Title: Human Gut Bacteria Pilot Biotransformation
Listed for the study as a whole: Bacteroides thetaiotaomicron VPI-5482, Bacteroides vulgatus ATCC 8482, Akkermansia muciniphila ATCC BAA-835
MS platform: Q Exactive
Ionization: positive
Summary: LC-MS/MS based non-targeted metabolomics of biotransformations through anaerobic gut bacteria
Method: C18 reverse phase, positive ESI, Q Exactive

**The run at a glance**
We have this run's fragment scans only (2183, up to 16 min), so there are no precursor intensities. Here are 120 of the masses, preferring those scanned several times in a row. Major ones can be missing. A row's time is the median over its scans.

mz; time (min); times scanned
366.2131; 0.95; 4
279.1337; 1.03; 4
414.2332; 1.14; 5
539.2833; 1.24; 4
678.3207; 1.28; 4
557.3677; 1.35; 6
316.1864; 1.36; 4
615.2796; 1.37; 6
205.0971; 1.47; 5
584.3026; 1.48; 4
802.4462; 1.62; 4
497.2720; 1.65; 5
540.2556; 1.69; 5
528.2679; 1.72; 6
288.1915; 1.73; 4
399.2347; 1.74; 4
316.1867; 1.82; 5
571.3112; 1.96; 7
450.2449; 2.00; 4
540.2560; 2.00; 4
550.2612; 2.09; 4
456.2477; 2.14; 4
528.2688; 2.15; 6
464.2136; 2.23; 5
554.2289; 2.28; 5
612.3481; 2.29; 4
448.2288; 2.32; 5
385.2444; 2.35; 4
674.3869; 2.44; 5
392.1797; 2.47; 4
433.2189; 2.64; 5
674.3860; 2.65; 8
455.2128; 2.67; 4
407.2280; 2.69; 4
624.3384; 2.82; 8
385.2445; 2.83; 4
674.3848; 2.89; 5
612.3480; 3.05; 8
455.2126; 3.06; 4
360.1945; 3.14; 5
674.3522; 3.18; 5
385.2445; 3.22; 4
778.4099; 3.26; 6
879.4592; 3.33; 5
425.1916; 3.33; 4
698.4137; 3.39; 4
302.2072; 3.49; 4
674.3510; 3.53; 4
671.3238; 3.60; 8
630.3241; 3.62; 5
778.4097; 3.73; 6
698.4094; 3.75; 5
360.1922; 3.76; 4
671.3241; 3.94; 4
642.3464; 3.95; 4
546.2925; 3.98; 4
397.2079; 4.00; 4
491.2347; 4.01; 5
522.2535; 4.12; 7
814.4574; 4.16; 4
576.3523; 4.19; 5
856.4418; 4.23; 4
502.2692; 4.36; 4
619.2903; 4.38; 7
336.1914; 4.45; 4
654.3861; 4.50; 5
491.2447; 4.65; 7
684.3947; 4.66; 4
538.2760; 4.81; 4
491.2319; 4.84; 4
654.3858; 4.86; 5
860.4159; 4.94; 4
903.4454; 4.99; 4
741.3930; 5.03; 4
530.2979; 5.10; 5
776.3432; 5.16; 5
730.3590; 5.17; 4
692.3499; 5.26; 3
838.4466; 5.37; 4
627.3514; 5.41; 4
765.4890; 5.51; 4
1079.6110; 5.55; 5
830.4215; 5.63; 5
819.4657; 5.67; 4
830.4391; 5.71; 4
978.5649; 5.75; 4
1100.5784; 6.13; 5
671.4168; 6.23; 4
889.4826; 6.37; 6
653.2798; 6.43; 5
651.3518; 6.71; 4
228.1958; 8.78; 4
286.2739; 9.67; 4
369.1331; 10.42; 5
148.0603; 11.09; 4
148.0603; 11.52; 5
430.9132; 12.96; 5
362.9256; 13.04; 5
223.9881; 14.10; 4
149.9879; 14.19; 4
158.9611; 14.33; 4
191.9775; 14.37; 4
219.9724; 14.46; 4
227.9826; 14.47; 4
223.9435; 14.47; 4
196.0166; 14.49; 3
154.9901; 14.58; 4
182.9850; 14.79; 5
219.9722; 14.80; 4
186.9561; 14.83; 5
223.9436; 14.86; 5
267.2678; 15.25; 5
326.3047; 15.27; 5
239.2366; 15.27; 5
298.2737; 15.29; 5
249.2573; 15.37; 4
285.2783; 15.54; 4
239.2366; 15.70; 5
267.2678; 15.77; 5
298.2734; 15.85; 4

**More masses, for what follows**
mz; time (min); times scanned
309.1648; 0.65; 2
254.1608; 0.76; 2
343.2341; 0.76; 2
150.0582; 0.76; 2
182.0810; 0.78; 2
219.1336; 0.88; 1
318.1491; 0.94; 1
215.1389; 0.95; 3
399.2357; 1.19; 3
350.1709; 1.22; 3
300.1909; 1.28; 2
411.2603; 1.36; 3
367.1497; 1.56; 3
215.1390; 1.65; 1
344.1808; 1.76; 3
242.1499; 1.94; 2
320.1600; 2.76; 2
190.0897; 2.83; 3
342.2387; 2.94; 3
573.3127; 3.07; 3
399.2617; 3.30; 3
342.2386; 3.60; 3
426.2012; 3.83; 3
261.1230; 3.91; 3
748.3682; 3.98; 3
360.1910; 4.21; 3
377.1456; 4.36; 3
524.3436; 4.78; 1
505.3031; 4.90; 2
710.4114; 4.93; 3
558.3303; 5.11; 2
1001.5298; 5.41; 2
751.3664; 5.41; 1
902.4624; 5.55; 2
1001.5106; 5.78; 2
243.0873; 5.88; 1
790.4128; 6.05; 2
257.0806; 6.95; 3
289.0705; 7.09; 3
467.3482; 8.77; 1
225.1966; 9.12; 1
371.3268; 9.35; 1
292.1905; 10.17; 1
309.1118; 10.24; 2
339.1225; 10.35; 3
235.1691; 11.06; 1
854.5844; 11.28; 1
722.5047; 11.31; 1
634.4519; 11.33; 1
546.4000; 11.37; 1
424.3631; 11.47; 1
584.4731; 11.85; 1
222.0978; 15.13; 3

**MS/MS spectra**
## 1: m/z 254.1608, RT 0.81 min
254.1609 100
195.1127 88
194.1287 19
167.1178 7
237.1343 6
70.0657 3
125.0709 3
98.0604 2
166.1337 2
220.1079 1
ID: Tentatively Verpacamide A, NC(N)=NCCCC1NC(=O)C2CCCN2C1=O or a related isomer (C11H19N5O2, [M+H]+). Class: Carboxylic acids and derivatives.
Peak formulas, by exact mass:
  m/z 254.1609 C11H20N5O2+ (precursor)
  m/z 237.1343 C11H17N4O2+ loss of NH3
  m/z 195.1127 C10H15N2O2+ loss of CH5N3
  m/z 194.1287 C10H16N3O+ loss of CH4N2O
  m/z 167.1178 C9H15N2O+ loss of C2H5N3O

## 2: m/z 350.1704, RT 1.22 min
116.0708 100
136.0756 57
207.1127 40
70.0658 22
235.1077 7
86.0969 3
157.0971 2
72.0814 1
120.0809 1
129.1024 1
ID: Likely Ala-Tyr-Pro, CC(N)C(=O)NC(Cc1ccc(O)cc1)C(=O)N1CCCC1C(=O)O or a close isomer (C17H23N3O5, [M+H]+). Class: Carboxylic acids and derivatives.
Peak formulas, by exact mass:
  m/z 235.1077 C12H15N2O3+ loss of C5H9NO2
  m/z 207.1127 C11H15N2O2+ loss of C6H9NO3
  m/z 136.0756 C8H10NO+
  m/z 116.0708 C5H10NO2+
  m/z 70.0658 C4H8N+

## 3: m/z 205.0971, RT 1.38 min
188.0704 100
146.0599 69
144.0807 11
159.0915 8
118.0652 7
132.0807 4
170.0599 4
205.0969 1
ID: Level 2: Tryptophan | C11H12N2O2 | [M+H]+ | NC(Cc1c[nH]c2ccccc12)C(=O)O Could also be O=C(O)CNCc1c[nH]c2ccccc12. Class: Indoles and derivatives.
Peak formulas, by exact mass:
  m/z 205.0969 C11H13N2O2+ (precursor)
  m/z 188.0704 C11H10NO2+ loss of NH3
  m/z 170.0599 C11H8NO+ loss of H2O + NH3
  m/z 159.0915 C10H11N2+ loss of CH2O2
  m/z 146.0599 C9H8NO+ loss of C2H5NO
  m/z 144.0807 C10H10N+ loss of CH3NO2
  m/z 132.0807 C9H10N+ loss of C2H3NO2
  m/z 118.0652 C8H8N+ loss of C3H5NO2

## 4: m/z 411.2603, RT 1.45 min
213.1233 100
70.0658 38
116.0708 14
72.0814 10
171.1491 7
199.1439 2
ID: Likely CC(C)C(N)C(=O)NC(C(=O)N1CCCC1C(=O)N1CCCC1C(=O)O)C(C)C or a close isomer (C20H34N4O5, [M+H]+). Class: Polypeptides.
Peak formulas, by exact mass:
  m/z 213.1233 C10H17N2O3+ loss of C10H18N2O2
  m/z 171.1491 C9H19N2O+
  m/z 116.0708 C5H10NO2+
  m/z 72.0814 C4H10N+
  m/z 70.0658 C4H8N+

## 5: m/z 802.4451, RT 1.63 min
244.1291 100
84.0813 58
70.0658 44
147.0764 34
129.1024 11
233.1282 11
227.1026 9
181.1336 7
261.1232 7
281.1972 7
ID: Likely CC(NC(=O)C(N)CCCCN)C(=O)NC(C(=O)N1CCCC1C(=O)NC(Cc1ccc(O)cc1)C(=O)N1CCCC1C(=O)NC(CCC(N)=O)C(=O)O)C(C)C or a close isomer (C38H59N9O10, [M+H]+). Class: Carboxylic acids and derivatives.
Peak formulas, by exact mass:
  m/z 261.1232 C14H17N2O3+
  m/z 244.1291 C10H18N3O4+
  m/z 233.1282 C13H17N2O2+
  m/z 227.1026 C10H15N2O4+
  m/z 181.1336 C10H17N2O+
  m/z 147.0764 C5H11N2O3+
  m/z 129.1024 C6H13N2O+
  m/z 84.0813 C5H10N+
  m/z 70.0658 C4H8N+

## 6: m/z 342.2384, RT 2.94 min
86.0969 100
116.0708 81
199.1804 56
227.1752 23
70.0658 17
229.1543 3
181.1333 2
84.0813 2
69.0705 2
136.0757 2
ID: Tentatively Ile-Ile-Pro, CCC(C)C(N)C(=O)NC(C(=O)N1CCCC1C(=O)O)C(C)CC or a related isomer (C17H31N3O4, [M+H]+). Class: Carboxylic acids and derivatives.
Peak formulas, by exact mass:
  m/z 227.1752 C12H23N2O2+ loss of C5H9NO2
  m/z 199.1804 C11H23N2O+ loss of C6H9NO3
  m/z 116.0708 C5H10NO2+
  m/z 86.0969 C5H12N+
  m/z 70.0658 C4H8N+
Structure candidates for C17H31N3O4 [M+H]+, most likely first:
  Ile-Ile-Pro, CCC(C)C(N)C(=O)NC(C(=O)N1CCCC1C(=O)O)C(C)CC, p=25%
  Ile-Leu-Pro, CCC(C)C(N)C(=O)NC(CC(C)C)C(=O)N1CCCC1C(=O)O, p=8%
  Leu-Ile-Pro, CCC(C)C(NC(=O)C(N)CC(C)C)C(=O)N1CCCC1C(=O)O, p=5%
  Leu-Leu-Pro, CC(C)CC(N)C(=O)NC(CC(C)C)C(=O)N1CCCC1C(=O)O, p=5%
  not listed, p=57%

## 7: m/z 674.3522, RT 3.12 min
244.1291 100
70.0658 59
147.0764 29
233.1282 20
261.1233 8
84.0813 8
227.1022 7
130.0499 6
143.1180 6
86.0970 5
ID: Tentatively CC(N)C(=O)NC(C(=O)N1CCCC1C(=O)NC(Cc1ccc(O)cc1)C(=O)N1CCCC1C(=O)NC(CCC(N)=O)C(=O)O)C(C)C or a related isomer (C32H47N7O9, [M+H]+). Class: Carboxylic acids and derivatives.
Peak formulas, by exact mass:
  m/z 261.1233 C14H17N2O3+
  m/z 244.1291 C10H18N3O4+
  m/z 233.1282 C13H17N2O2+
  m/z 227.1022 C10H15N2O4+
  m/z 147.0764 C5H11N2O3+
  m/z 143.1180 C7H15N2O+
  m/z 130.0499 C5H8NO3+
  m/z 86.0970 C5H12N+
  m/z 84.0813 C5H10N+
  m/z 70.0658 C4H8N+

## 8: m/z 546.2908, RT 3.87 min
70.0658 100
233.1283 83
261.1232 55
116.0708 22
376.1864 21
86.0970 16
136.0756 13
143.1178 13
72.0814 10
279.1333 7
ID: Tentatively CC(N)C(=O)NC(C(=O)N1CCCC1C(=O)NC(Cc1ccc(O)cc1)C(=O)N1CCCC1C(=O)O)C(C)C or a related isomer (C27H39N5O7, [M+H]+). Class: Polypeptides.
Peak formulas, by exact mass:
  m/z 376.1864 C19H26N3O5+ loss of C8H14N2O2
  m/z 279.1333 C14H19N2O4+
  m/z 261.1232 C14H17N2O3+
  m/z 233.1283 C13H17N2O2+
  m/z 143.1178 C7H15N2O+
  m/z 136.0756 C8H10NO+
  m/z 116.0708 C5H10NO2+
  m/z 86.0970 C5H12N+
  m/z 72.0814 C4H10N+
  m/z 70.0658 C4H8N+

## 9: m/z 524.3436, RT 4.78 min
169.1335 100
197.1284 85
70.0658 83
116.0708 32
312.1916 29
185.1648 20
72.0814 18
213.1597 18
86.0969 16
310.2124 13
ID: Tentatively CC(C)CC(NC(=O)C(N)C(C)C)C(=O)N1CCCC1C(=O)NC(C(=O)N1CCCC1C(=O)O)C(C)C or a related isomer (C26H45N5O6, [M+H]+). Class: Polypeptides.
Peak formulas, by exact mass:
  m/z 312.1916 C15H26N3O4+
  m/z 310.2124 C16H28N3O3+
  m/z 213.1597 C11H21N2O2+
  m/z 197.1284 C10H17N2O2+
  m/z 185.1648 C10H21N2O+
  m/z 169.1335 C9H17N2O+
  m/z 116.0708 C5H10NO2+
  m/z 86.0969 C5H12N+
  m/z 72.0814 C4H10N+
  m/z 70.0658 C4H8N+

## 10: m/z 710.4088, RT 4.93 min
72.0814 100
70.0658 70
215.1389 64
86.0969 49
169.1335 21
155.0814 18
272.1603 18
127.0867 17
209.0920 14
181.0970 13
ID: Likely CC(C)CC(NC(=O)C(NC(=O)C1CCCN1C(=O)C(N)CCC(=O)O)C(C)C)C(=O)NCC(=O)N1CCCC1C(=O)NC(C(=O)O)C(C)C or a close isomer (C33H55N7O10, [M+H]+).
Peak formulas, by exact mass:
  m/z 272.1603 C12H22N3O4+
  m/z 215.1389 C10H19N2O3+
  m/z 209.0920 C10H13N2O3+
  m/z 181.0970 C9H13N2O2+
  m/z 169.1335 C9H17N2O+
  m/z 155.0814 C7H11N2O2+
  m/z 127.0867 C6H11N2O+
  m/z 86.0969 C5H12N+
  m/z 72.0814 C4H10N+
  m/z 70.0658 C4H8N+

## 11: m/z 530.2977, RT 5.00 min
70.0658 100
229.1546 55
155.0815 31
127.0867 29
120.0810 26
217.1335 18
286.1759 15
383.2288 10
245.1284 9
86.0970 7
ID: Tentatively CCC(C)C(NC(=O)C1CCCN1C(=O)CNC(=O)C1CCCN1C(=O)C(N)Cc1ccccc1)C(=O)O or a related isomer (C27H39N5O6, [M+H]+). Class: Polypeptides.
Peak formulas, by exact mass:
  m/z 383.2288 C18H31N4O5+ loss of C9H9NO
  m/z 286.1759 C13H24N3O4+
  m/z 245.1284 C14H17N2O2+
  m/z 229.1546 C11H21N2O3+
  m/z 217.1335 C13H17N2O+
  m/z 155.0815 C7H11N2O2+
  m/z 127.0867 C6H11N2O+
  m/z 120.0810 C8H10N+
  m/z 86.0970 C5H12N+
  m/z 70.0658 C4H8N+
Structure candidates for C27H39N5O6 [M+H]+, most likely first:
  CCC(C)C(NC(=O)C1CCCN1C(=O)CNC(=O)C1CCCN1C(=O)C(N)Cc1ccccc1)C(=O)O, p=40%
  CC(C)CC(NC(=O)C1CCCN1C(=O)CNC(=O)C1CCCN1C(=O)C(N)Cc1ccccc1)C(=O)O (in silico), p=4%
  not listed, p=56%

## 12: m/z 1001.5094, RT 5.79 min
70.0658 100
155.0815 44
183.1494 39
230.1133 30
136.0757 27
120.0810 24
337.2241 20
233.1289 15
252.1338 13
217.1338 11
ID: Tentatively CCC(C)C(NC(=O)C1CCCN1C(=O)CNC(=O)C1CCCN1C(=O)C(Cc1ccccc1)NC(=O)C1CCCN1C(=O)C(N)Cc1ccc(O)cc1)C(=O)N1CCCC1C(=O)NC(CC(N)=O)C(=O)O or a related isomer (C50H68N10O12, [M+H]+).
Peak formulas, by exact mass:
  m/z 337.2241 C17H29N4O3+
  m/z 252.1338 C12H18N3O3+
  m/z 233.1289 C13H17N2O2+
  m/z 230.1133 C9H16N3O4+
  m/z 217.1338 C13H17N2O+
  m/z 183.1494 C10H19N2O+
  m/z 155.0815 C7H11N2O2+
  m/z 136.0757 C8H10NO+
  m/z 120.0810 C8H10N+
  m/z 70.0658 C4H8N+
Structure candidates for C50H68N10O12 [M+H]+, most likely first:
  CCC(C)C(NC(=O)C1CCCN1C(=O)CNC(=O)C1CCCN1C(=O)C(Cc1ccccc1)NC(=O)C1CCCN1C(=O)C(N)Cc1ccc(O)cc1)C(=O)N1CCCC1C(=O)NC(CC(N)=O)C(=O)O, p=41%
  not listed, p=59%

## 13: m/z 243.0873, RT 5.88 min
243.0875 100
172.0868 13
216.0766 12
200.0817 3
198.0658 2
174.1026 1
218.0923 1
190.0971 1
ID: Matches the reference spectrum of lumichrome. Formula C12H10N4O2, ion [M+H]+, structure Cc1cc2nc3[nH]c(=O)[nH]c(=O)c3nc2cc1C. A positional isomer or stereoisomer could give the same spectrum. Class: Organoheterocyclic compounds > Pteridines and derivatives.
Peak formulas, by exact mass:
  m/z 243.0875 C12H11N4O2+ (precursor)
  m/z 216.0766 C11H10N3O2+ loss of HCN
  m/z 200.0817 C11H10N3O+ loss of HNCO
  m/z 198.0658 C11H8N3O+ loss of CH3NO
  m/z 172.0868 C10H10N3+ loss of C2HNO2

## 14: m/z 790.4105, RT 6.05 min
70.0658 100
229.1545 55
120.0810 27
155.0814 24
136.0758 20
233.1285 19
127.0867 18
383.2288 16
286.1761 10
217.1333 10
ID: Tentatively CCC(C)C(NC(=O)C1CCCN1C(=O)CNC(=O)C1CCCN1C(=O)C(Cc1ccccc1)NC(=O)C1CCCN1C(=O)C(N)Cc1ccc(O)cc1)C(=O)O or a related isomer (C41H55N7O9, [M+H]+).
Peak formulas, by exact mass:
  m/z 286.1761 C13H24N3O4+
  m/z 233.1285 C13H17N2O2+
  m/z 229.1545 C11H21N2O3+
  m/z 217.1333 C13H17N2O+
  m/z 155.0814 C7H11N2O2+
  m/z 136.0758 C8H10NO+
  m/z 127.0867 C6H11N2O+
  m/z 120.0810 C8H10N+
  m/z 70.0658 C4H8N+

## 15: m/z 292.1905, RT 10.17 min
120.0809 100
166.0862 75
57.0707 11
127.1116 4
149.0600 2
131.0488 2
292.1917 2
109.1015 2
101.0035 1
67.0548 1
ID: C17H25NO3, seen as [M+H]+. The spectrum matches Phe-C8:0, CCCCCCCC(=O)NC(Cc1ccccc1)C(=O)O (MSI level 2). No standard was run, so an isomer is possible.
Peak formulas, by exact mass:
  m/z 292.1917 C17H26NO3+ (precursor)
  m/z 166.0862 C9H12NO2+ (piece *NC(Cc1ccccc1)C(=O)O)
  m/z 149.0600 C9H9O2+ (piece *C(Cc1ccccc1)C(=O)O)
  m/z 131.0488 C9H7O+ loss of C8H19NO2
  m/z 127.1116 C8H15O+ (piece *C(=O)CCCCCCC)
  m/z 120.0809 C8H10N+ phenylalanine immonium
  m/z 109.1015 C8H13+ loss of C9H13NO3
  m/z 67.0548 C5H7+
  m/z 57.0707 C4H9+ (piece *CCCC)

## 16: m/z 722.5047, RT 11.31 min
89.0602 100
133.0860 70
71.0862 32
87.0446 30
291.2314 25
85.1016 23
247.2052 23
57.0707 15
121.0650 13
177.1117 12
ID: Tentatively CCCCCCCCCc1ccc(OCCOCCOCCOCCOCCOCCOCCOCCOCCOCCOCCO)cc1 or a related isomer (C37H68O12, [M+NH4]+). Class: Phenol ethers.
Peak formulas, by exact mass:
  m/z 291.2314 C19H31O2+
  m/z 247.2052 C17H27O+
  m/z 177.1117 C8H17O4+
  m/z 133.0860 C6H13O3+
  m/z 121.0650 C8H9O+
  m/z 89.0602 C4H9O2+
  m/z 87.0446 C4H7O2+
  m/z 85.1016 C6H13+
  m/z 71.0862 C5H11+
  m/z 57.0707 C4H9+
Structure candidates for C37H68O12 [M+NH4]+, most likely first:
  CCCCCCCCCc1ccc(OCCOCCOCCOCCOCCOCCOCCOCCOCCOCCOCCO)cc1, p=37%
  CCCCCCC(C)(C)c1ccc(OCCOCCOCCOCCOCCOCCOCCOCCOCCOCCOCCO)cc1, p=11%
  CCC(C)CCC(CC)c1ccc(OCCOCCOCCOCCOCCOCCOCCOCCOCCOCCOCCO)cc1, p=6%
  not listed, p=46%

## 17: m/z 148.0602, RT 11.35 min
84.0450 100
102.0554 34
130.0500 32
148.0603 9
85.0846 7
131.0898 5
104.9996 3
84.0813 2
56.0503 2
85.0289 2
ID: [M+H]+, C5H9NO4, NC(CCC(=O)O)C(=O)O, glutamic acid [level 2]. Belongs to Carboxylic acids and derivatives.
Peak formulas, by exact mass:
  m/z 148.0603 C5H10NO4+ (precursor)
  m/z 130.0500 C5H8NO3+ loss of H2O
  m/z 102.0554 C4H8NO2+ loss of CH2O2
  m/z 85.0289 C4H5O2+ loss of CH5NO2
  m/z 84.0450 C4H6NO+ loss of CH2O2 + H2O
  m/z 56.0503 C3H6N+ loss of C2H4O4

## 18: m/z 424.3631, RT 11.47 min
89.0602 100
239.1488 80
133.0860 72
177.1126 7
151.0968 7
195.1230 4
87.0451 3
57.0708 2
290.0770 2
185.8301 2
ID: Likely Laureth-5, CCCCCCCCCCCCOCCOCCOCCOCCOCCO or a close isomer (C22H46O6, [M+NH4]+). Class: Organooxygen compounds.
Peak formulas, by exact mass:
  m/z 239.1488 C10H23O6+ loss of C12H27N
  m/z 195.1230 C8H19O5+
  m/z 151.0968 C6H15O4+
Structure candidates for C22H46O6 [M+NH4]+, most likely first:
  Laureth-5, CCCCCCCCCCCCOCCOCCOCCOCCOCCO, p=49%
  CCCCCCCCCCC(C)OCCOCCOCCOCCOCCO, p=17%
  CCCCCCCCCC(CC)OCCOCCOCCOCCOCCO, p=9%
  CCCCCCCC(CCCC)OCCOCCOCCOCCOCCO, p=4%
  not listed, p=21%

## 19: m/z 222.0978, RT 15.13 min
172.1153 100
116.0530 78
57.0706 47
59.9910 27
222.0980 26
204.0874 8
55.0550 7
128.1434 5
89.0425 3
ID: Tentatively hydroxy N,N-dibutylcarbamodithioate, CCCCN(CCCC)C(=S)SO or a related isomer (C9H19NOS2, [M+H]+). Class: Organonitrogen compounds.
Peak formulas, by exact mass:
  m/z 222.0980 C9H20NOS2+ (precursor)
  m/z 204.0874 C9H18NS2+ loss of H2O
  m/z 172.1153 C9H18NS+ loss of H2OS
  m/z 128.1434 C8H18N+ loss of CH2OS2
  m/z 116.0530 C5H10NS+ loss of C4H10OS
  m/z 59.9910 CH2NS+ loss of C8H18OS
  m/z 57.0706 C4H9+ loss of C5H11NOS2
  m/z 55.0550 C4H7+ loss of C5H13NOS2
Structure candidates for C9H19NOS2 [M+H]+, most likely first:
  hydroxy N,N-dibutylcarbamodithioate, CCCCN(CCCC)C(=S)SO, p=36%
  not listed, p=64%

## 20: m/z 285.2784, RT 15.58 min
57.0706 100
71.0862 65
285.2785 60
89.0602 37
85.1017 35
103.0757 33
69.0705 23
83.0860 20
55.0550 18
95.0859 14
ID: Likely stearic acid, CCCCCCCCCCCCCCCCCC(=O)O or a close isomer (C18H36O2, [M+H]+). Class: Fatty Acyls.
Peak formulas, by exact mass:
  m/z 285.2785 C18H37O2+ (precursor)
  m/z 103.0757 C5H11O2+ loss of C13H26
  m/z 95.0859 C7H11+
  m/z 85.1017 C6H13+
  m/z 83.0860 C6H11+
  m/z 71.0862 C5H11+
  m/z 69.0705 C5H9+
  m/z 57.0706 C4H9+
  m/z 55.0550 C4H7+
Structure candidates for C18H36O2 [M+H]+, most likely first:
  stearic acid, CCCCCCCCCCCCCCCCCC(=O)O, p=40%
  ethyl hexadecanoate, CCCCCCCCCCCCCCCC(=O)OCC, p=6%
  not listed, p=54%

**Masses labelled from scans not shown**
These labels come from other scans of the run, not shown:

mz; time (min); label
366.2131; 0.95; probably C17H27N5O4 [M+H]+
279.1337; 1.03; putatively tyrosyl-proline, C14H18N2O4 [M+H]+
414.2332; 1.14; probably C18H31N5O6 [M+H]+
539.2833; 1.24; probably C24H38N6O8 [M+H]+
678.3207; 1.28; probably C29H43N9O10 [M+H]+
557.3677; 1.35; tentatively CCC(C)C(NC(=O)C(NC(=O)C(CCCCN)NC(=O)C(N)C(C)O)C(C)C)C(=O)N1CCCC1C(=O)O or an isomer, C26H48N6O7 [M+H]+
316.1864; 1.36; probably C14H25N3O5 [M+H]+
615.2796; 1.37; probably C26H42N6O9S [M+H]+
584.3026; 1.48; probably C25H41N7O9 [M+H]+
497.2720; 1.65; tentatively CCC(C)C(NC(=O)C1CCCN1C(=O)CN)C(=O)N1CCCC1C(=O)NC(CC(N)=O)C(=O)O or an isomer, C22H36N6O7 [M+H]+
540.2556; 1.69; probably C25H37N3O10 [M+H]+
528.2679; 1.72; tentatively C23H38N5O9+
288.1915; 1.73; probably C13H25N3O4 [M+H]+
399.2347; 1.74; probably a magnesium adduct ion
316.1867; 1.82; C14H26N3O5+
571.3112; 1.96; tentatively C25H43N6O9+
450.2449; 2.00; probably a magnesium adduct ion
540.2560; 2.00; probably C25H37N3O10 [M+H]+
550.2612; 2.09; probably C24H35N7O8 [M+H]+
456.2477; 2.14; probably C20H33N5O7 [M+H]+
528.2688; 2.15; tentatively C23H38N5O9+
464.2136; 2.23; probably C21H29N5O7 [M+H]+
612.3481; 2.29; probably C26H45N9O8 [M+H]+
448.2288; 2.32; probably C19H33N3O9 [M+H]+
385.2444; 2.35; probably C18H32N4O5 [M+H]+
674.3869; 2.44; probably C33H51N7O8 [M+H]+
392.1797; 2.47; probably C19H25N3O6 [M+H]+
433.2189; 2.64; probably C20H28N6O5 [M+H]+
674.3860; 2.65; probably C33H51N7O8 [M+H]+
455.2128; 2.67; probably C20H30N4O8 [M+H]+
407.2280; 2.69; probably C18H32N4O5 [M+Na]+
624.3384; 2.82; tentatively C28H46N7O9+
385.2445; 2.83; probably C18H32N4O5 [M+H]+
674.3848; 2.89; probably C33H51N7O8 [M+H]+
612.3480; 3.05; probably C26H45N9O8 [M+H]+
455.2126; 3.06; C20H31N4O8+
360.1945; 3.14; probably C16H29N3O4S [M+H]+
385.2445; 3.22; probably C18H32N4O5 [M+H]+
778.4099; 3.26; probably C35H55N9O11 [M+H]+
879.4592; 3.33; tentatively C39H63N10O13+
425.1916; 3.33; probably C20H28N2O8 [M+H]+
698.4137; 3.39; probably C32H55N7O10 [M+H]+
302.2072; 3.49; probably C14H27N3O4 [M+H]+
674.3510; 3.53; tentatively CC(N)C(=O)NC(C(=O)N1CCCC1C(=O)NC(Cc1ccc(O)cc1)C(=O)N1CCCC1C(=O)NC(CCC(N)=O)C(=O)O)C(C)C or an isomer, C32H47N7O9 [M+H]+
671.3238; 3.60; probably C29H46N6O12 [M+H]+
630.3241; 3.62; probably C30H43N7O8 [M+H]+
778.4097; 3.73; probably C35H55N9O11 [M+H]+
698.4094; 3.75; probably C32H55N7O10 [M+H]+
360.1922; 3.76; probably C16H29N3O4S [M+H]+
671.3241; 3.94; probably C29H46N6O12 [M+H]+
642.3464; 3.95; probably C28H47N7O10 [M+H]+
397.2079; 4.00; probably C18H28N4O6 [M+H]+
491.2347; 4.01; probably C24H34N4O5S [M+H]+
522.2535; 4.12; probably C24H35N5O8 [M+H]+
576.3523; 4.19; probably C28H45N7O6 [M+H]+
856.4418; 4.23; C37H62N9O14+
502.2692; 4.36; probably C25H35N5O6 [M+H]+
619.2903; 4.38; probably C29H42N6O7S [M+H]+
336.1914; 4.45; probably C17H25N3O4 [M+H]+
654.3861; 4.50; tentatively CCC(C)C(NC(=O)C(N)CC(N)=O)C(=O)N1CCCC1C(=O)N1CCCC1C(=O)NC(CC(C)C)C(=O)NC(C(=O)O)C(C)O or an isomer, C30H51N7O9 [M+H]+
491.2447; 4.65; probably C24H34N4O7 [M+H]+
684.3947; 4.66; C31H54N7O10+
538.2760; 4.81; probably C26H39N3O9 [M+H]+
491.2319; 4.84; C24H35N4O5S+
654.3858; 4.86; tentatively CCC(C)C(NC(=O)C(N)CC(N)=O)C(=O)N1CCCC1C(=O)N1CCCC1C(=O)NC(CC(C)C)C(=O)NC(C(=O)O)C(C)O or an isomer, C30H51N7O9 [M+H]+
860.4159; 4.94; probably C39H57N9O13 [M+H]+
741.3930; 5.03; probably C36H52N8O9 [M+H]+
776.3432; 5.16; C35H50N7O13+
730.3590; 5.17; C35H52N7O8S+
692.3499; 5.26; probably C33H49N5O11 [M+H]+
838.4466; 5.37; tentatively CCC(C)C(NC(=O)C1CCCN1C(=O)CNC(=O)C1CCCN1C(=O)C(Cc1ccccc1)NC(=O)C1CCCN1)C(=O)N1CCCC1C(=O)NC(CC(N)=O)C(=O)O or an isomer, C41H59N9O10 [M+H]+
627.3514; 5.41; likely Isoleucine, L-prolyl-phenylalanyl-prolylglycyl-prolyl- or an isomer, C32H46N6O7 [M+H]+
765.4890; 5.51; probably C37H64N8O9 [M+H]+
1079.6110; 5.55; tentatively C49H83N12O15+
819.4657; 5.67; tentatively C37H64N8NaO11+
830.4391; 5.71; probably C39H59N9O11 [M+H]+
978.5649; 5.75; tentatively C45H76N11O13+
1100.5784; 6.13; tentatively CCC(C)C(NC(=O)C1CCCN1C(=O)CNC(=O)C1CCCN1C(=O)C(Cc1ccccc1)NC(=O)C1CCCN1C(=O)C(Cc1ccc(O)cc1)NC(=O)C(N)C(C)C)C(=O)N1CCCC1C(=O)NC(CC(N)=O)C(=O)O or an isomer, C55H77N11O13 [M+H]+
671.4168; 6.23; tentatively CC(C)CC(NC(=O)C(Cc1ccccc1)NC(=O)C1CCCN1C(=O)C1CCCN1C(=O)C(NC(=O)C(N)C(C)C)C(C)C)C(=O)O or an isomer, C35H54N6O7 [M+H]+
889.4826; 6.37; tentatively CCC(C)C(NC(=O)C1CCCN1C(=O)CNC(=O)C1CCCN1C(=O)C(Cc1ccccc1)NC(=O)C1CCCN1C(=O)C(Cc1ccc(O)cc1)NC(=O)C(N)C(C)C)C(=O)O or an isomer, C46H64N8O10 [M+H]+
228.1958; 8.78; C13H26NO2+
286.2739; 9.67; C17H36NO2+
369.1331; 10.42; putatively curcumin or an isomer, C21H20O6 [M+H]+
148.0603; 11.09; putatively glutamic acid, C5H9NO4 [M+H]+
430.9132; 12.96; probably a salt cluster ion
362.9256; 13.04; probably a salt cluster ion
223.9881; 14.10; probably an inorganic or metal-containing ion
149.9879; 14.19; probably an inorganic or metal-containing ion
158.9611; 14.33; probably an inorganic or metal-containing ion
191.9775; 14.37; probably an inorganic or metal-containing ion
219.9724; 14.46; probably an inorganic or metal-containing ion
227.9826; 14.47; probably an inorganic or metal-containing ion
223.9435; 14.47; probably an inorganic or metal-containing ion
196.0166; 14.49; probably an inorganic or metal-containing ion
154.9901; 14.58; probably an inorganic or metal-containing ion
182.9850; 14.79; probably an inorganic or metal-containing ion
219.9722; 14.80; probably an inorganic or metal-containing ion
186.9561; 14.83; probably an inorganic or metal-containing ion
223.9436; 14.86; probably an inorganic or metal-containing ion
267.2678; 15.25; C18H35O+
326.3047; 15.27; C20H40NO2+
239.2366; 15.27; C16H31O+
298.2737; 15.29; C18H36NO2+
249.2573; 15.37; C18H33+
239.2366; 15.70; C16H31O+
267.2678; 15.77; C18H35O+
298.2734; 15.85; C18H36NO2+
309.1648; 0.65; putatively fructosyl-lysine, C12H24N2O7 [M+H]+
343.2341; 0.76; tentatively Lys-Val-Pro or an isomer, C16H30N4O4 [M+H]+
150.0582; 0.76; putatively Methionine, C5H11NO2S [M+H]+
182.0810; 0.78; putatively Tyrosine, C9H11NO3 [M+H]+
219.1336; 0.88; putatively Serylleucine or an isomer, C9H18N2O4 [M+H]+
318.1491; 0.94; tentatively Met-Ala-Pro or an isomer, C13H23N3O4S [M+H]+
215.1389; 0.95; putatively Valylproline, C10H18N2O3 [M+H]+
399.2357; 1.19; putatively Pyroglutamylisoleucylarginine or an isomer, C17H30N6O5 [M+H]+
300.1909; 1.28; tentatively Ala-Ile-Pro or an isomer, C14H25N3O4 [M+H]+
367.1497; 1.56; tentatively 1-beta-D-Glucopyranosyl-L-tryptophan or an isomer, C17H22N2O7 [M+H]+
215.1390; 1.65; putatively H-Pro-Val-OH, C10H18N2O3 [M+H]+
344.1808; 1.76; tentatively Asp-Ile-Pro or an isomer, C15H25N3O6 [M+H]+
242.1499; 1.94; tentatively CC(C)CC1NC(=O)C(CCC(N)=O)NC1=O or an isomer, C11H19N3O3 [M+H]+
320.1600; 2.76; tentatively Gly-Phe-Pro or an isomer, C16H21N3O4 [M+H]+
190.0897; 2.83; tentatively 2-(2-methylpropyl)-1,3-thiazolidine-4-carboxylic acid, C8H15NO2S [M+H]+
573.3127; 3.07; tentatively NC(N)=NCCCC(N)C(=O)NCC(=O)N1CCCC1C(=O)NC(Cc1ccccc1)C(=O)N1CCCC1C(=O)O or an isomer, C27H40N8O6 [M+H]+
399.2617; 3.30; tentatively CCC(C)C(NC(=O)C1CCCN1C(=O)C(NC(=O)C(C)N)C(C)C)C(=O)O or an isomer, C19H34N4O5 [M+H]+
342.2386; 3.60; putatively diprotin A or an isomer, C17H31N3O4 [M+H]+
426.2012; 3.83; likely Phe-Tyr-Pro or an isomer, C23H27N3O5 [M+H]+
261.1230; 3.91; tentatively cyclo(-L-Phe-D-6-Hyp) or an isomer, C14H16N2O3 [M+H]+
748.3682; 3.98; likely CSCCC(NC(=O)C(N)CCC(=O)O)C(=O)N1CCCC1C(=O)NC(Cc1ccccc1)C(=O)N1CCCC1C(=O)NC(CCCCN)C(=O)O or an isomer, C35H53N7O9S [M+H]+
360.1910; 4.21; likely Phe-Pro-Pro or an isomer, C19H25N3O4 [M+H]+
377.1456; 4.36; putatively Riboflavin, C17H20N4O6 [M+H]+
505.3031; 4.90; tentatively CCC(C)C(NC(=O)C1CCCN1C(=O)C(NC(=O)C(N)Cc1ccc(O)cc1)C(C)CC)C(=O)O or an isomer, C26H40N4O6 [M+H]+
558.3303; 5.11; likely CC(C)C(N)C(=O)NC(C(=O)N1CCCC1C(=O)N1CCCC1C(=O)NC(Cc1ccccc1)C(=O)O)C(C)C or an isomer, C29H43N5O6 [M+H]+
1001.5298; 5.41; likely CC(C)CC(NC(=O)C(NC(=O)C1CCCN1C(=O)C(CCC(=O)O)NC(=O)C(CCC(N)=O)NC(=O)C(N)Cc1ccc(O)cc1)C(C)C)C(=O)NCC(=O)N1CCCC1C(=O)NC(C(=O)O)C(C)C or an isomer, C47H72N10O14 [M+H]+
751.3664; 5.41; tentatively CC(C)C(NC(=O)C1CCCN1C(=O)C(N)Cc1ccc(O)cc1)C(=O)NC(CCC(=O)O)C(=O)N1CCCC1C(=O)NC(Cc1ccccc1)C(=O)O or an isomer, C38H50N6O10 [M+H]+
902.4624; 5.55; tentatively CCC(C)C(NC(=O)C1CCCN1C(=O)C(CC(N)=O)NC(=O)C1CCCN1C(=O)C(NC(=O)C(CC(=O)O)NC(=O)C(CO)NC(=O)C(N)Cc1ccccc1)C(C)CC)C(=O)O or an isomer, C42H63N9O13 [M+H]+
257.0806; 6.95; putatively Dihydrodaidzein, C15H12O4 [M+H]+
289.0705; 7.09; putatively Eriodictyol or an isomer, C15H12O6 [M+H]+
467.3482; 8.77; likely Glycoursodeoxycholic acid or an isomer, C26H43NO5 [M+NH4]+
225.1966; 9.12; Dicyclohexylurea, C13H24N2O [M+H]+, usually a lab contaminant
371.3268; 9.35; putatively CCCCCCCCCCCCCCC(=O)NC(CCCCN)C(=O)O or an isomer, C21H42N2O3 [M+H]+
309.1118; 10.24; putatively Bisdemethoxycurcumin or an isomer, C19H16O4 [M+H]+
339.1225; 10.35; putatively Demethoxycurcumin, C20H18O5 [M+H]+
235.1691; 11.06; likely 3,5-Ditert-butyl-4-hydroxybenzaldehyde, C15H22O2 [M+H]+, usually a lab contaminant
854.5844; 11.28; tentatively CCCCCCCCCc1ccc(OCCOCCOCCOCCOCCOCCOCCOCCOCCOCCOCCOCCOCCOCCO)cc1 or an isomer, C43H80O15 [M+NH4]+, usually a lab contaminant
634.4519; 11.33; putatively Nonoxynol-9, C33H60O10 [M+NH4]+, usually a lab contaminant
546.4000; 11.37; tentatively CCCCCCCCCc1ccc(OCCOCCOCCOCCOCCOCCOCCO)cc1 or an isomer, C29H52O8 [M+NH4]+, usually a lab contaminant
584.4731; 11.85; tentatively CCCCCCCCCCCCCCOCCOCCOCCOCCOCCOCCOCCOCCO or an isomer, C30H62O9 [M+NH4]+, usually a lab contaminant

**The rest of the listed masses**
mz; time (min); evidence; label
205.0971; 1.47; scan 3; putatively Tryptophan or an isomer, C11H12N2O2 [M+H]+
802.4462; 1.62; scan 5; likely CC(NC(=O)C(N)CCCCN)C(=O)NC(C(=O)N1CCCC1C(=O)NC(Cc1ccc(O)cc1)C(=O)N1CCCC1C(=O)NC(CCC(N)=O)C(=O)O)C(C)C or an isomer, C38H59N9O10 [M+H]+
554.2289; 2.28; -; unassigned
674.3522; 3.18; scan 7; tentatively CC(N)C(=O)NC(C(=O)N1CCCC1C(=O)NC(Cc1ccc(O)cc1)C(=O)N1CCCC1C(=O)NC(CCC(N)=O)C(=O)O)C(C)C or an isomer, C32H47N7O9 [M+H]+
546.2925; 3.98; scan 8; tentatively CC(N)C(=O)NC(C(=O)N1CCCC1C(=O)NC(Cc1ccc(O)cc1)C(=O)N1CCCC1C(=O)O)C(C)C or an isomer, C27H39N5O7 [M+H]+
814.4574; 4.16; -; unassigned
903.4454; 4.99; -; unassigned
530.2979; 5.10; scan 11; tentatively CCC(C)C(NC(=O)C1CCCN1C(=O)CNC(=O)C1CCCN1C(=O)C(N)Cc1ccccc1)C(=O)O or an isomer, C27H39N5O6 [M+H]+
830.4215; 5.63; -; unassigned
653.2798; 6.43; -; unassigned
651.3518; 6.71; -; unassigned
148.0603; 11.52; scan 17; putatively glutamic acid, C5H9NO4 [M+H]+
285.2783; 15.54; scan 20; likely stearic acid or an isomer, C18H36O2 [M+H]+
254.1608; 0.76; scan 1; tentatively Verpacamide A or an isomer, C11H19N5O2 [M+H]+
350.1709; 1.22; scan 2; likely Ala-Tyr-Pro or an isomer, C17H23N3O5 [M+H]+
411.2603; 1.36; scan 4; likely CC(C)C(N)C(=O)NC(C(=O)N1CCCC1C(=O)N1CCCC1C(=O)O)C(C)C or an isomer, C20H34N4O5 [M+H]+
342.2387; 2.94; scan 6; tentatively Ile-Ile-Pro or an isomer, C17H31N3O4 [M+H]+
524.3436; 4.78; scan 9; tentatively CC(C)CC(NC(=O)C(N)C(C)C)C(=O)N1CCCC1C(=O)NC(C(=O)N1CCCC1C(=O)O)C(C)C or an isomer, C26H45N5O6 [M+H]+
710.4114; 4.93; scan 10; likely CC(C)CC(NC(=O)C(NC(=O)C1CCCN1C(=O)C(N)CCC(=O)O)C(C)C)C(=O)NCC(=O)N1CCCC1C(=O)NC(C(=O)O)C(C)C or an isomer, C33H55N7O10 [M+H]+
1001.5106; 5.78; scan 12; tentatively CCC(C)C(NC(=O)C1CCCN1C(=O)CNC(=O)C1CCCN1C(=O)C(Cc1ccccc1)NC(=O)C1CCCN1C(=O)C(N)Cc1ccc(O)cc1)C(=O)N1CCCC1C(=O)NC(CC(N)=O)C(=O)O or an isomer, C50H68N10O12 [M+H]+
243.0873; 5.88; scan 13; putatively lumichrome, C12H10N4O2 [M+H]+
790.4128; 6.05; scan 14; tentatively CCC(C)C(NC(=O)C1CCCN1C(=O)CNC(=O)C1CCCN1C(=O)C(Cc1ccccc1)NC(=O)C1CCCN1C(=O)C(N)Cc1ccc(O)cc1)C(=O)O or an isomer, C41H55N7O9 [M+H]+
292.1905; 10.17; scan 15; putatively Phe-C8:0, C17H25NO3 [M+H]+
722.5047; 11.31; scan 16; tentatively CCCCCCCCCc1ccc(OCCOCCOCCOCCOCCOCCOCCOCCOCCOCCOCCO)cc1 or an isomer, C37H68O12 [M+NH4]+, usually a lab contaminant
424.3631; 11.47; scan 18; likely Laureth-5 or an isomer, C22H46O6 [M+NH4]+, usually a lab contaminant
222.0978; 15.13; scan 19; tentatively hydroxy N,N-dibutylcarbamodithioate or an isomer, C9H19NOS2 [M+H]+, usually a lab contaminant

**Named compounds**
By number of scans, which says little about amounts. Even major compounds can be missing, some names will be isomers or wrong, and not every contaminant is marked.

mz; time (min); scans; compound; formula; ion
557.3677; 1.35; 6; tentatively CCC(C)C(NC(=O)C(NC(=O)C(CCCCN)NC(=O)C(N)C(C)O)C(C)C)C(=O)N1CCCC1C(=O)O or an isomer; C26H48N6O7; [M+H]+
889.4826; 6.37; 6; tentatively CCC(C)C(NC(=O)C1CCCN1C(=O)CNC(=O)C1CCCN1C(=O)C(Cc1ccccc1)NC(=O)C1CCCN1C(=O)C(Cc1ccc(O)cc1)NC(=O)C(N)C(C)C)C(=O)O or an isomer; C46H64N8O10; [M+H]+
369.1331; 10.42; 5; putatively curcumin or an isomer; C21H20O6; [M+H]+
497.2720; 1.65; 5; tentatively CCC(C)C(NC(=O)C1CCCN1C(=O)CN)C(=O)N1CCCC1C(=O)NC(CC(N)=O)C(=O)O or an isomer; C22H36N6O7; [M+H]+
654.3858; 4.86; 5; tentatively CCC(C)C(NC(=O)C(N)CC(N)=O)C(=O)N1CCCC1C(=O)N1CCCC1C(=O)NC(CC(C)C)C(=O)NC(C(=O)O)C(C)O or an isomer; C30H51N7O9; [M+H]+
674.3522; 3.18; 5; tentatively CC(N)C(=O)NC(C(=O)N1CCCC1C(=O)NC(Cc1ccc(O)cc1)C(=O)N1CCCC1C(=O)NC(CCC(N)=O)C(=O)O)C(C)C or an isomer; C32H47N7O9; [M+H]+
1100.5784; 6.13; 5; tentatively CCC(C)C(NC(=O)C1CCCN1C(=O)CNC(=O)C1CCCN1C(=O)C(Cc1ccccc1)NC(=O)C1CCCN1C(=O)C(Cc1ccc(O)cc1)NC(=O)C(N)C(C)C)C(=O)N1CCCC1C(=O)NC(CC(N)=O)C(=O)O or an isomer; C55H77N11O13; [M+H]+
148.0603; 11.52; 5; putatively glutamic acid; C5H9NO4; [M+H]+
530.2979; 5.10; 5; tentatively CCC(C)C(NC(=O)C1CCCN1C(=O)CNC(=O)C1CCCN1C(=O)C(N)Cc1ccccc1)C(=O)O or an isomer; C27H39N5O6; [M+H]+
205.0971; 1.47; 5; putatively Tryptophan or an isomer; C11H12N2O2; [M+H]+
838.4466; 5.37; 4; tentatively CCC(C)C(NC(=O)C1CCCN1C(=O)CNC(=O)C1CCCN1C(=O)C(Cc1ccccc1)NC(=O)C1CCCN1)C(=O)N1CCCC1C(=O)NC(CC(N)=O)C(=O)O or an isomer; C41H59N9O10; [M+H]+
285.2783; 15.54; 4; likely stearic acid or an isomer; C18H36O2; [M+H]+
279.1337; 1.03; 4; putatively tyrosyl-proline; C14H18N2O4; [M+H]+
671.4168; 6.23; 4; tentatively CC(C)CC(NC(=O)C(Cc1ccccc1)NC(=O)C1CCCN1C(=O)C1CCCN1C(=O)C(NC(=O)C(N)C(C)C)C(C)C)C(=O)O or an isomer; C35H54N6O7; [M+H]+
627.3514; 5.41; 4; likely Isoleucine, L-prolyl-phenylalanyl-prolylglycyl-prolyl- or an isomer; C32H46N6O7; [M+H]+
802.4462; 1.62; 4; likely CC(NC(=O)C(N)CCCCN)C(=O)NC(C(=O)N1CCCC1C(=O)NC(Cc1ccc(O)cc1)C(=O)N1CCCC1C(=O)NC(CCC(N)=O)C(=O)O)C(C)C or an isomer; C38H59N9O10; [M+H]+
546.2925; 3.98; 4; tentatively CC(N)C(=O)NC(C(=O)N1CCCC1C(=O)NC(Cc1ccc(O)cc1)C(=O)N1CCCC1C(=O)O)C(C)C or an isomer; C27H39N5O7; [M+H]+
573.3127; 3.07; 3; tentatively NC(N)=NCCCC(N)C(=O)NCC(=O)N1CCCC1C(=O)NC(Cc1ccccc1)C(=O)N1CCCC1C(=O)O or an isomer; C27H40N8O6; [M+H]+
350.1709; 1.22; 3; likely Ala-Tyr-Pro or an isomer; C17H23N3O5; [M+H]+
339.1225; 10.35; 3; putatively Demethoxycurcumin; C20H18O5; [M+H]+
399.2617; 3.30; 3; tentatively CCC(C)C(NC(=O)C1CCCN1C(=O)C(NC(=O)C(C)N)C(C)C)C(=O)O or an isomer; C19H34N4O5; [M+H]+
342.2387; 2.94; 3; tentatively Ile-Ile-Pro or an isomer; C17H31N3O4; [M+H]+
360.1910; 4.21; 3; likely Phe-Pro-Pro or an isomer; C19H25N3O4; [M+H]+
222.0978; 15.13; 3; tentatively hydroxy N,N-dibutylcarbamodithioate or an isomer, usually a lab contaminant; C9H19NOS2; [M+H]+
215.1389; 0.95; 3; putatively Valylproline; C10H18N2O3; [M+H]+
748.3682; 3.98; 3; likely CSCCC(NC(=O)C(N)CCC(=O)O)C(=O)N1CCCC1C(=O)NC(Cc1ccccc1)C(=O)N1CCCC1C(=O)NC(CCCCN)C(=O)O or an isomer; C35H53N7O9S; [M+H]+
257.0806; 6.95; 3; putatively Dihydrodaidzein; C15H12O4; [M+H]+
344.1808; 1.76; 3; tentatively Asp-Ile-Pro or an isomer; C15H25N3O6; [M+H]+
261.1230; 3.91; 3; tentatively cyclo(-L-Phe-D-6-Hyp) or an isomer; C14H16N2O3; [M+H]+
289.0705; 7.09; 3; putatively Eriodictyol or an isomer; C15H12O6; [M+H]+
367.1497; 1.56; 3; tentatively 1-beta-D-Glucopyranosyl-L-tryptophan or an isomer; C17H22N2O7; [M+H]+
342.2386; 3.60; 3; putatively diprotin A or an isomer; C17H31N3O4; [M+H]+
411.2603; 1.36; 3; likely CC(C)C(N)C(=O)NC(C(=O)N1CCCC1C(=O)N1CCCC1C(=O)O)C(C)C or an isomer; C20H34N4O5; [M+H]+
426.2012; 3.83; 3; likely Phe-Tyr-Pro or an isomer; C23H27N3O5; [M+H]+
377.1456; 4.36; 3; putatively Riboflavin; C17H20N4O6; [M+H]+
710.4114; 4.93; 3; likely CC(C)CC(NC(=O)C(NC(=O)C1CCCN1C(=O)C(N)CCC(=O)O)C(C)C)C(=O)NCC(=O)N1CCCC1C(=O)NC(C(=O)O)C(C)C or an isomer; C33H55N7O10; [M+H]+
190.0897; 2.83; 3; tentatively 2-(2-methylpropyl)-1,3-thiazolidine-4-carboxylic acid; C8H15NO2S; [M+H]+
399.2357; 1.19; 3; putatively Pyroglutamylisoleucylarginine or an isomer; C17H30N6O5; [M+H]+
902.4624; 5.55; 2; tentatively CCC(C)C(NC(=O)C1CCCN1C(=O)C(CC(N)=O)NC(=O)C1CCCN1C(=O)C(NC(=O)C(CC(=O)O)NC(=O)C(CO)NC(=O)C(N)Cc1ccccc1)C(C)CC)C(=O)O or an isomer; C42H63N9O13; [M+H]+
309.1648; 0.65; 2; putatively fructosyl-lysine; C12H24N2O7; [M+H]+
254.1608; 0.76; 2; tentatively Verpacamide A or an isomer; C11H19N5O2; [M+H]+
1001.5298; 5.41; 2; likely CC(C)CC(NC(=O)C(NC(=O)C1CCCN1C(=O)C(CCC(=O)O)NC(=O)C(CCC(N)=O)NC(=O)C(N)Cc1ccc(O)cc1)C(C)C)C(=O)NCC(=O)N1CCCC1C(=O)NC(C(=O)O)C(C)C or an isomer; C47H72N10O14; [M+H]+
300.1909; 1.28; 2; tentatively Ala-Ile-Pro or an isomer; C14H25N3O4; [M+H]+
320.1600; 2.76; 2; tentatively Gly-Phe-Pro or an isomer; C16H21N3O4; [M+H]+
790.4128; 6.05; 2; tentatively CCC(C)C(NC(=O)C1CCCN1C(=O)CNC(=O)C1CCCN1C(=O)C(Cc1ccccc1)NC(=O)C1CCCN1C(=O)C(N)Cc1ccc(O)cc1)C(=O)O or an isomer; C41H55N7O9; [M+H]+
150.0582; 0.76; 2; putatively Methionine; C5H11NO2S; [M+H]+
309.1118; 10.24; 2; putatively Bisdemethoxycurcumin or an isomer; C19H16O4; [M+H]+
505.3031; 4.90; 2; tentatively CCC(C)C(NC(=O)C1CCCN1C(=O)C(NC(=O)C(N)Cc1ccc(O)cc1)C(C)CC)C(=O)O or an isomer; C26H40N4O6; [M+H]+
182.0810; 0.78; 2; putatively Tyrosine; C9H11NO3; [M+H]+
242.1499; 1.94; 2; tentatively CC(C)CC1NC(=O)C(CCC(N)=O)NC1=O or an isomer; C11H19N3O3; [M+H]+
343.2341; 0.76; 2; tentatively Lys-Val-Pro or an isomer; C16H30N4O4; [M+H]+
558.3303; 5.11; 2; likely CC(C)C(N)C(=O)NC(C(=O)N1CCCC1C(=O)N1CCCC1C(=O)NC(Cc1ccccc1)C(=O)O)C(C)C or an isomer; C29H43N5O6; [M+H]+
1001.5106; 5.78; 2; tentatively CCC(C)C(NC(=O)C1CCCN1C(=O)CNC(=O)C1CCCN1C(=O)C(Cc1ccccc1)NC(=O)C1CCCN1C(=O)C(N)Cc1ccc(O)cc1)C(=O)N1CCCC1C(=O)NC(CC(N)=O)C(=O)O or an isomer; C50H68N10O12; [M+H]+
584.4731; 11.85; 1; tentatively CCCCCCCCCCCCCCOCCOCCOCCOCCOCCOCCOCCOCCO or an isomer, usually a lab contaminant; C30H62O9; [M+NH4]+
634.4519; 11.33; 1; putatively Nonoxynol-9, usually a lab contaminant; C33H60O10; [M+NH4]+
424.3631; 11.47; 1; likely Laureth-5 or an isomer, usually a lab contaminant; C22H46O6; [M+NH4]+
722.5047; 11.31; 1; tentatively CCCCCCCCCc1ccc(OCCOCCOCCOCCOCCOCCOCCOCCOCCOCCOCCO)cc1 or an isomer, usually a lab contaminant; C37H68O12; [M+NH4]+
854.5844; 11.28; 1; tentatively CCCCCCCCCc1ccc(OCCOCCOCCOCCOCCOCCOCCOCCOCCOCCOCCOCCOCCOCCO)cc1 or an isomer, usually a lab contaminant; C43H80O15; [M+NH4]+
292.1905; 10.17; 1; putatively Phe-C8:0; C17H25NO3; [M+H]+
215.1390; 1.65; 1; putatively H-Pro-Val-OH; C10H18N2O3; [M+H]+
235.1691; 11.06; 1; likely 3,5-Ditert-butyl-4-hydroxybenzaldehyde, usually a lab contaminant; C15H22O2; [M+H]+
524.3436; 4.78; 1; tentatively CC(C)CC(NC(=O)C(N)C(C)C)C(=O)N1CCCC1C(=O)NC(C(=O)N1CCCC1C(=O)O)C(C)C or an isomer; C26H45N5O6; [M+H]+
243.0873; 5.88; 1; putatively lumichrome; C12H10N4O2; [M+H]+
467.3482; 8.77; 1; likely Glycoursodeoxycholic acid or an isomer; C26H43NO5; [M+NH4]+
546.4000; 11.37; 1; tentatively CCCCCCCCCc1ccc(OCCOCCOCCOCCOCCOCCOCCO)cc1 or an isomer, usually a lab contaminant; C29H52O8; [M+NH4]+
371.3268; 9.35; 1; putatively CCCCCCCCCCCCCCC(=O)NC(CCCCN)C(=O)O or an isomer; C21H42N2O3; [M+H]+
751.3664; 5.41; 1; tentatively CC(C)C(NC(=O)C1CCCN1C(=O)C(N)Cc1ccc(O)cc1)C(=O)NC(CCC(=O)O)C(=O)N1CCCC1C(=O)NC(Cc1ccccc1)C(=O)O or an isomer; C38H50N6O10; [M+H]+
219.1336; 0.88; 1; putatively Serylleucine or an isomer; C9H18N2O4; [M+H]+
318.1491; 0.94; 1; tentatively Met-Ala-Pro or an isomer; C13H23N3O4S; [M+H]+
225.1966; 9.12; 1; Dicyclohexylurea, usually a lab contaminant; C13H24N2O; [M+H]+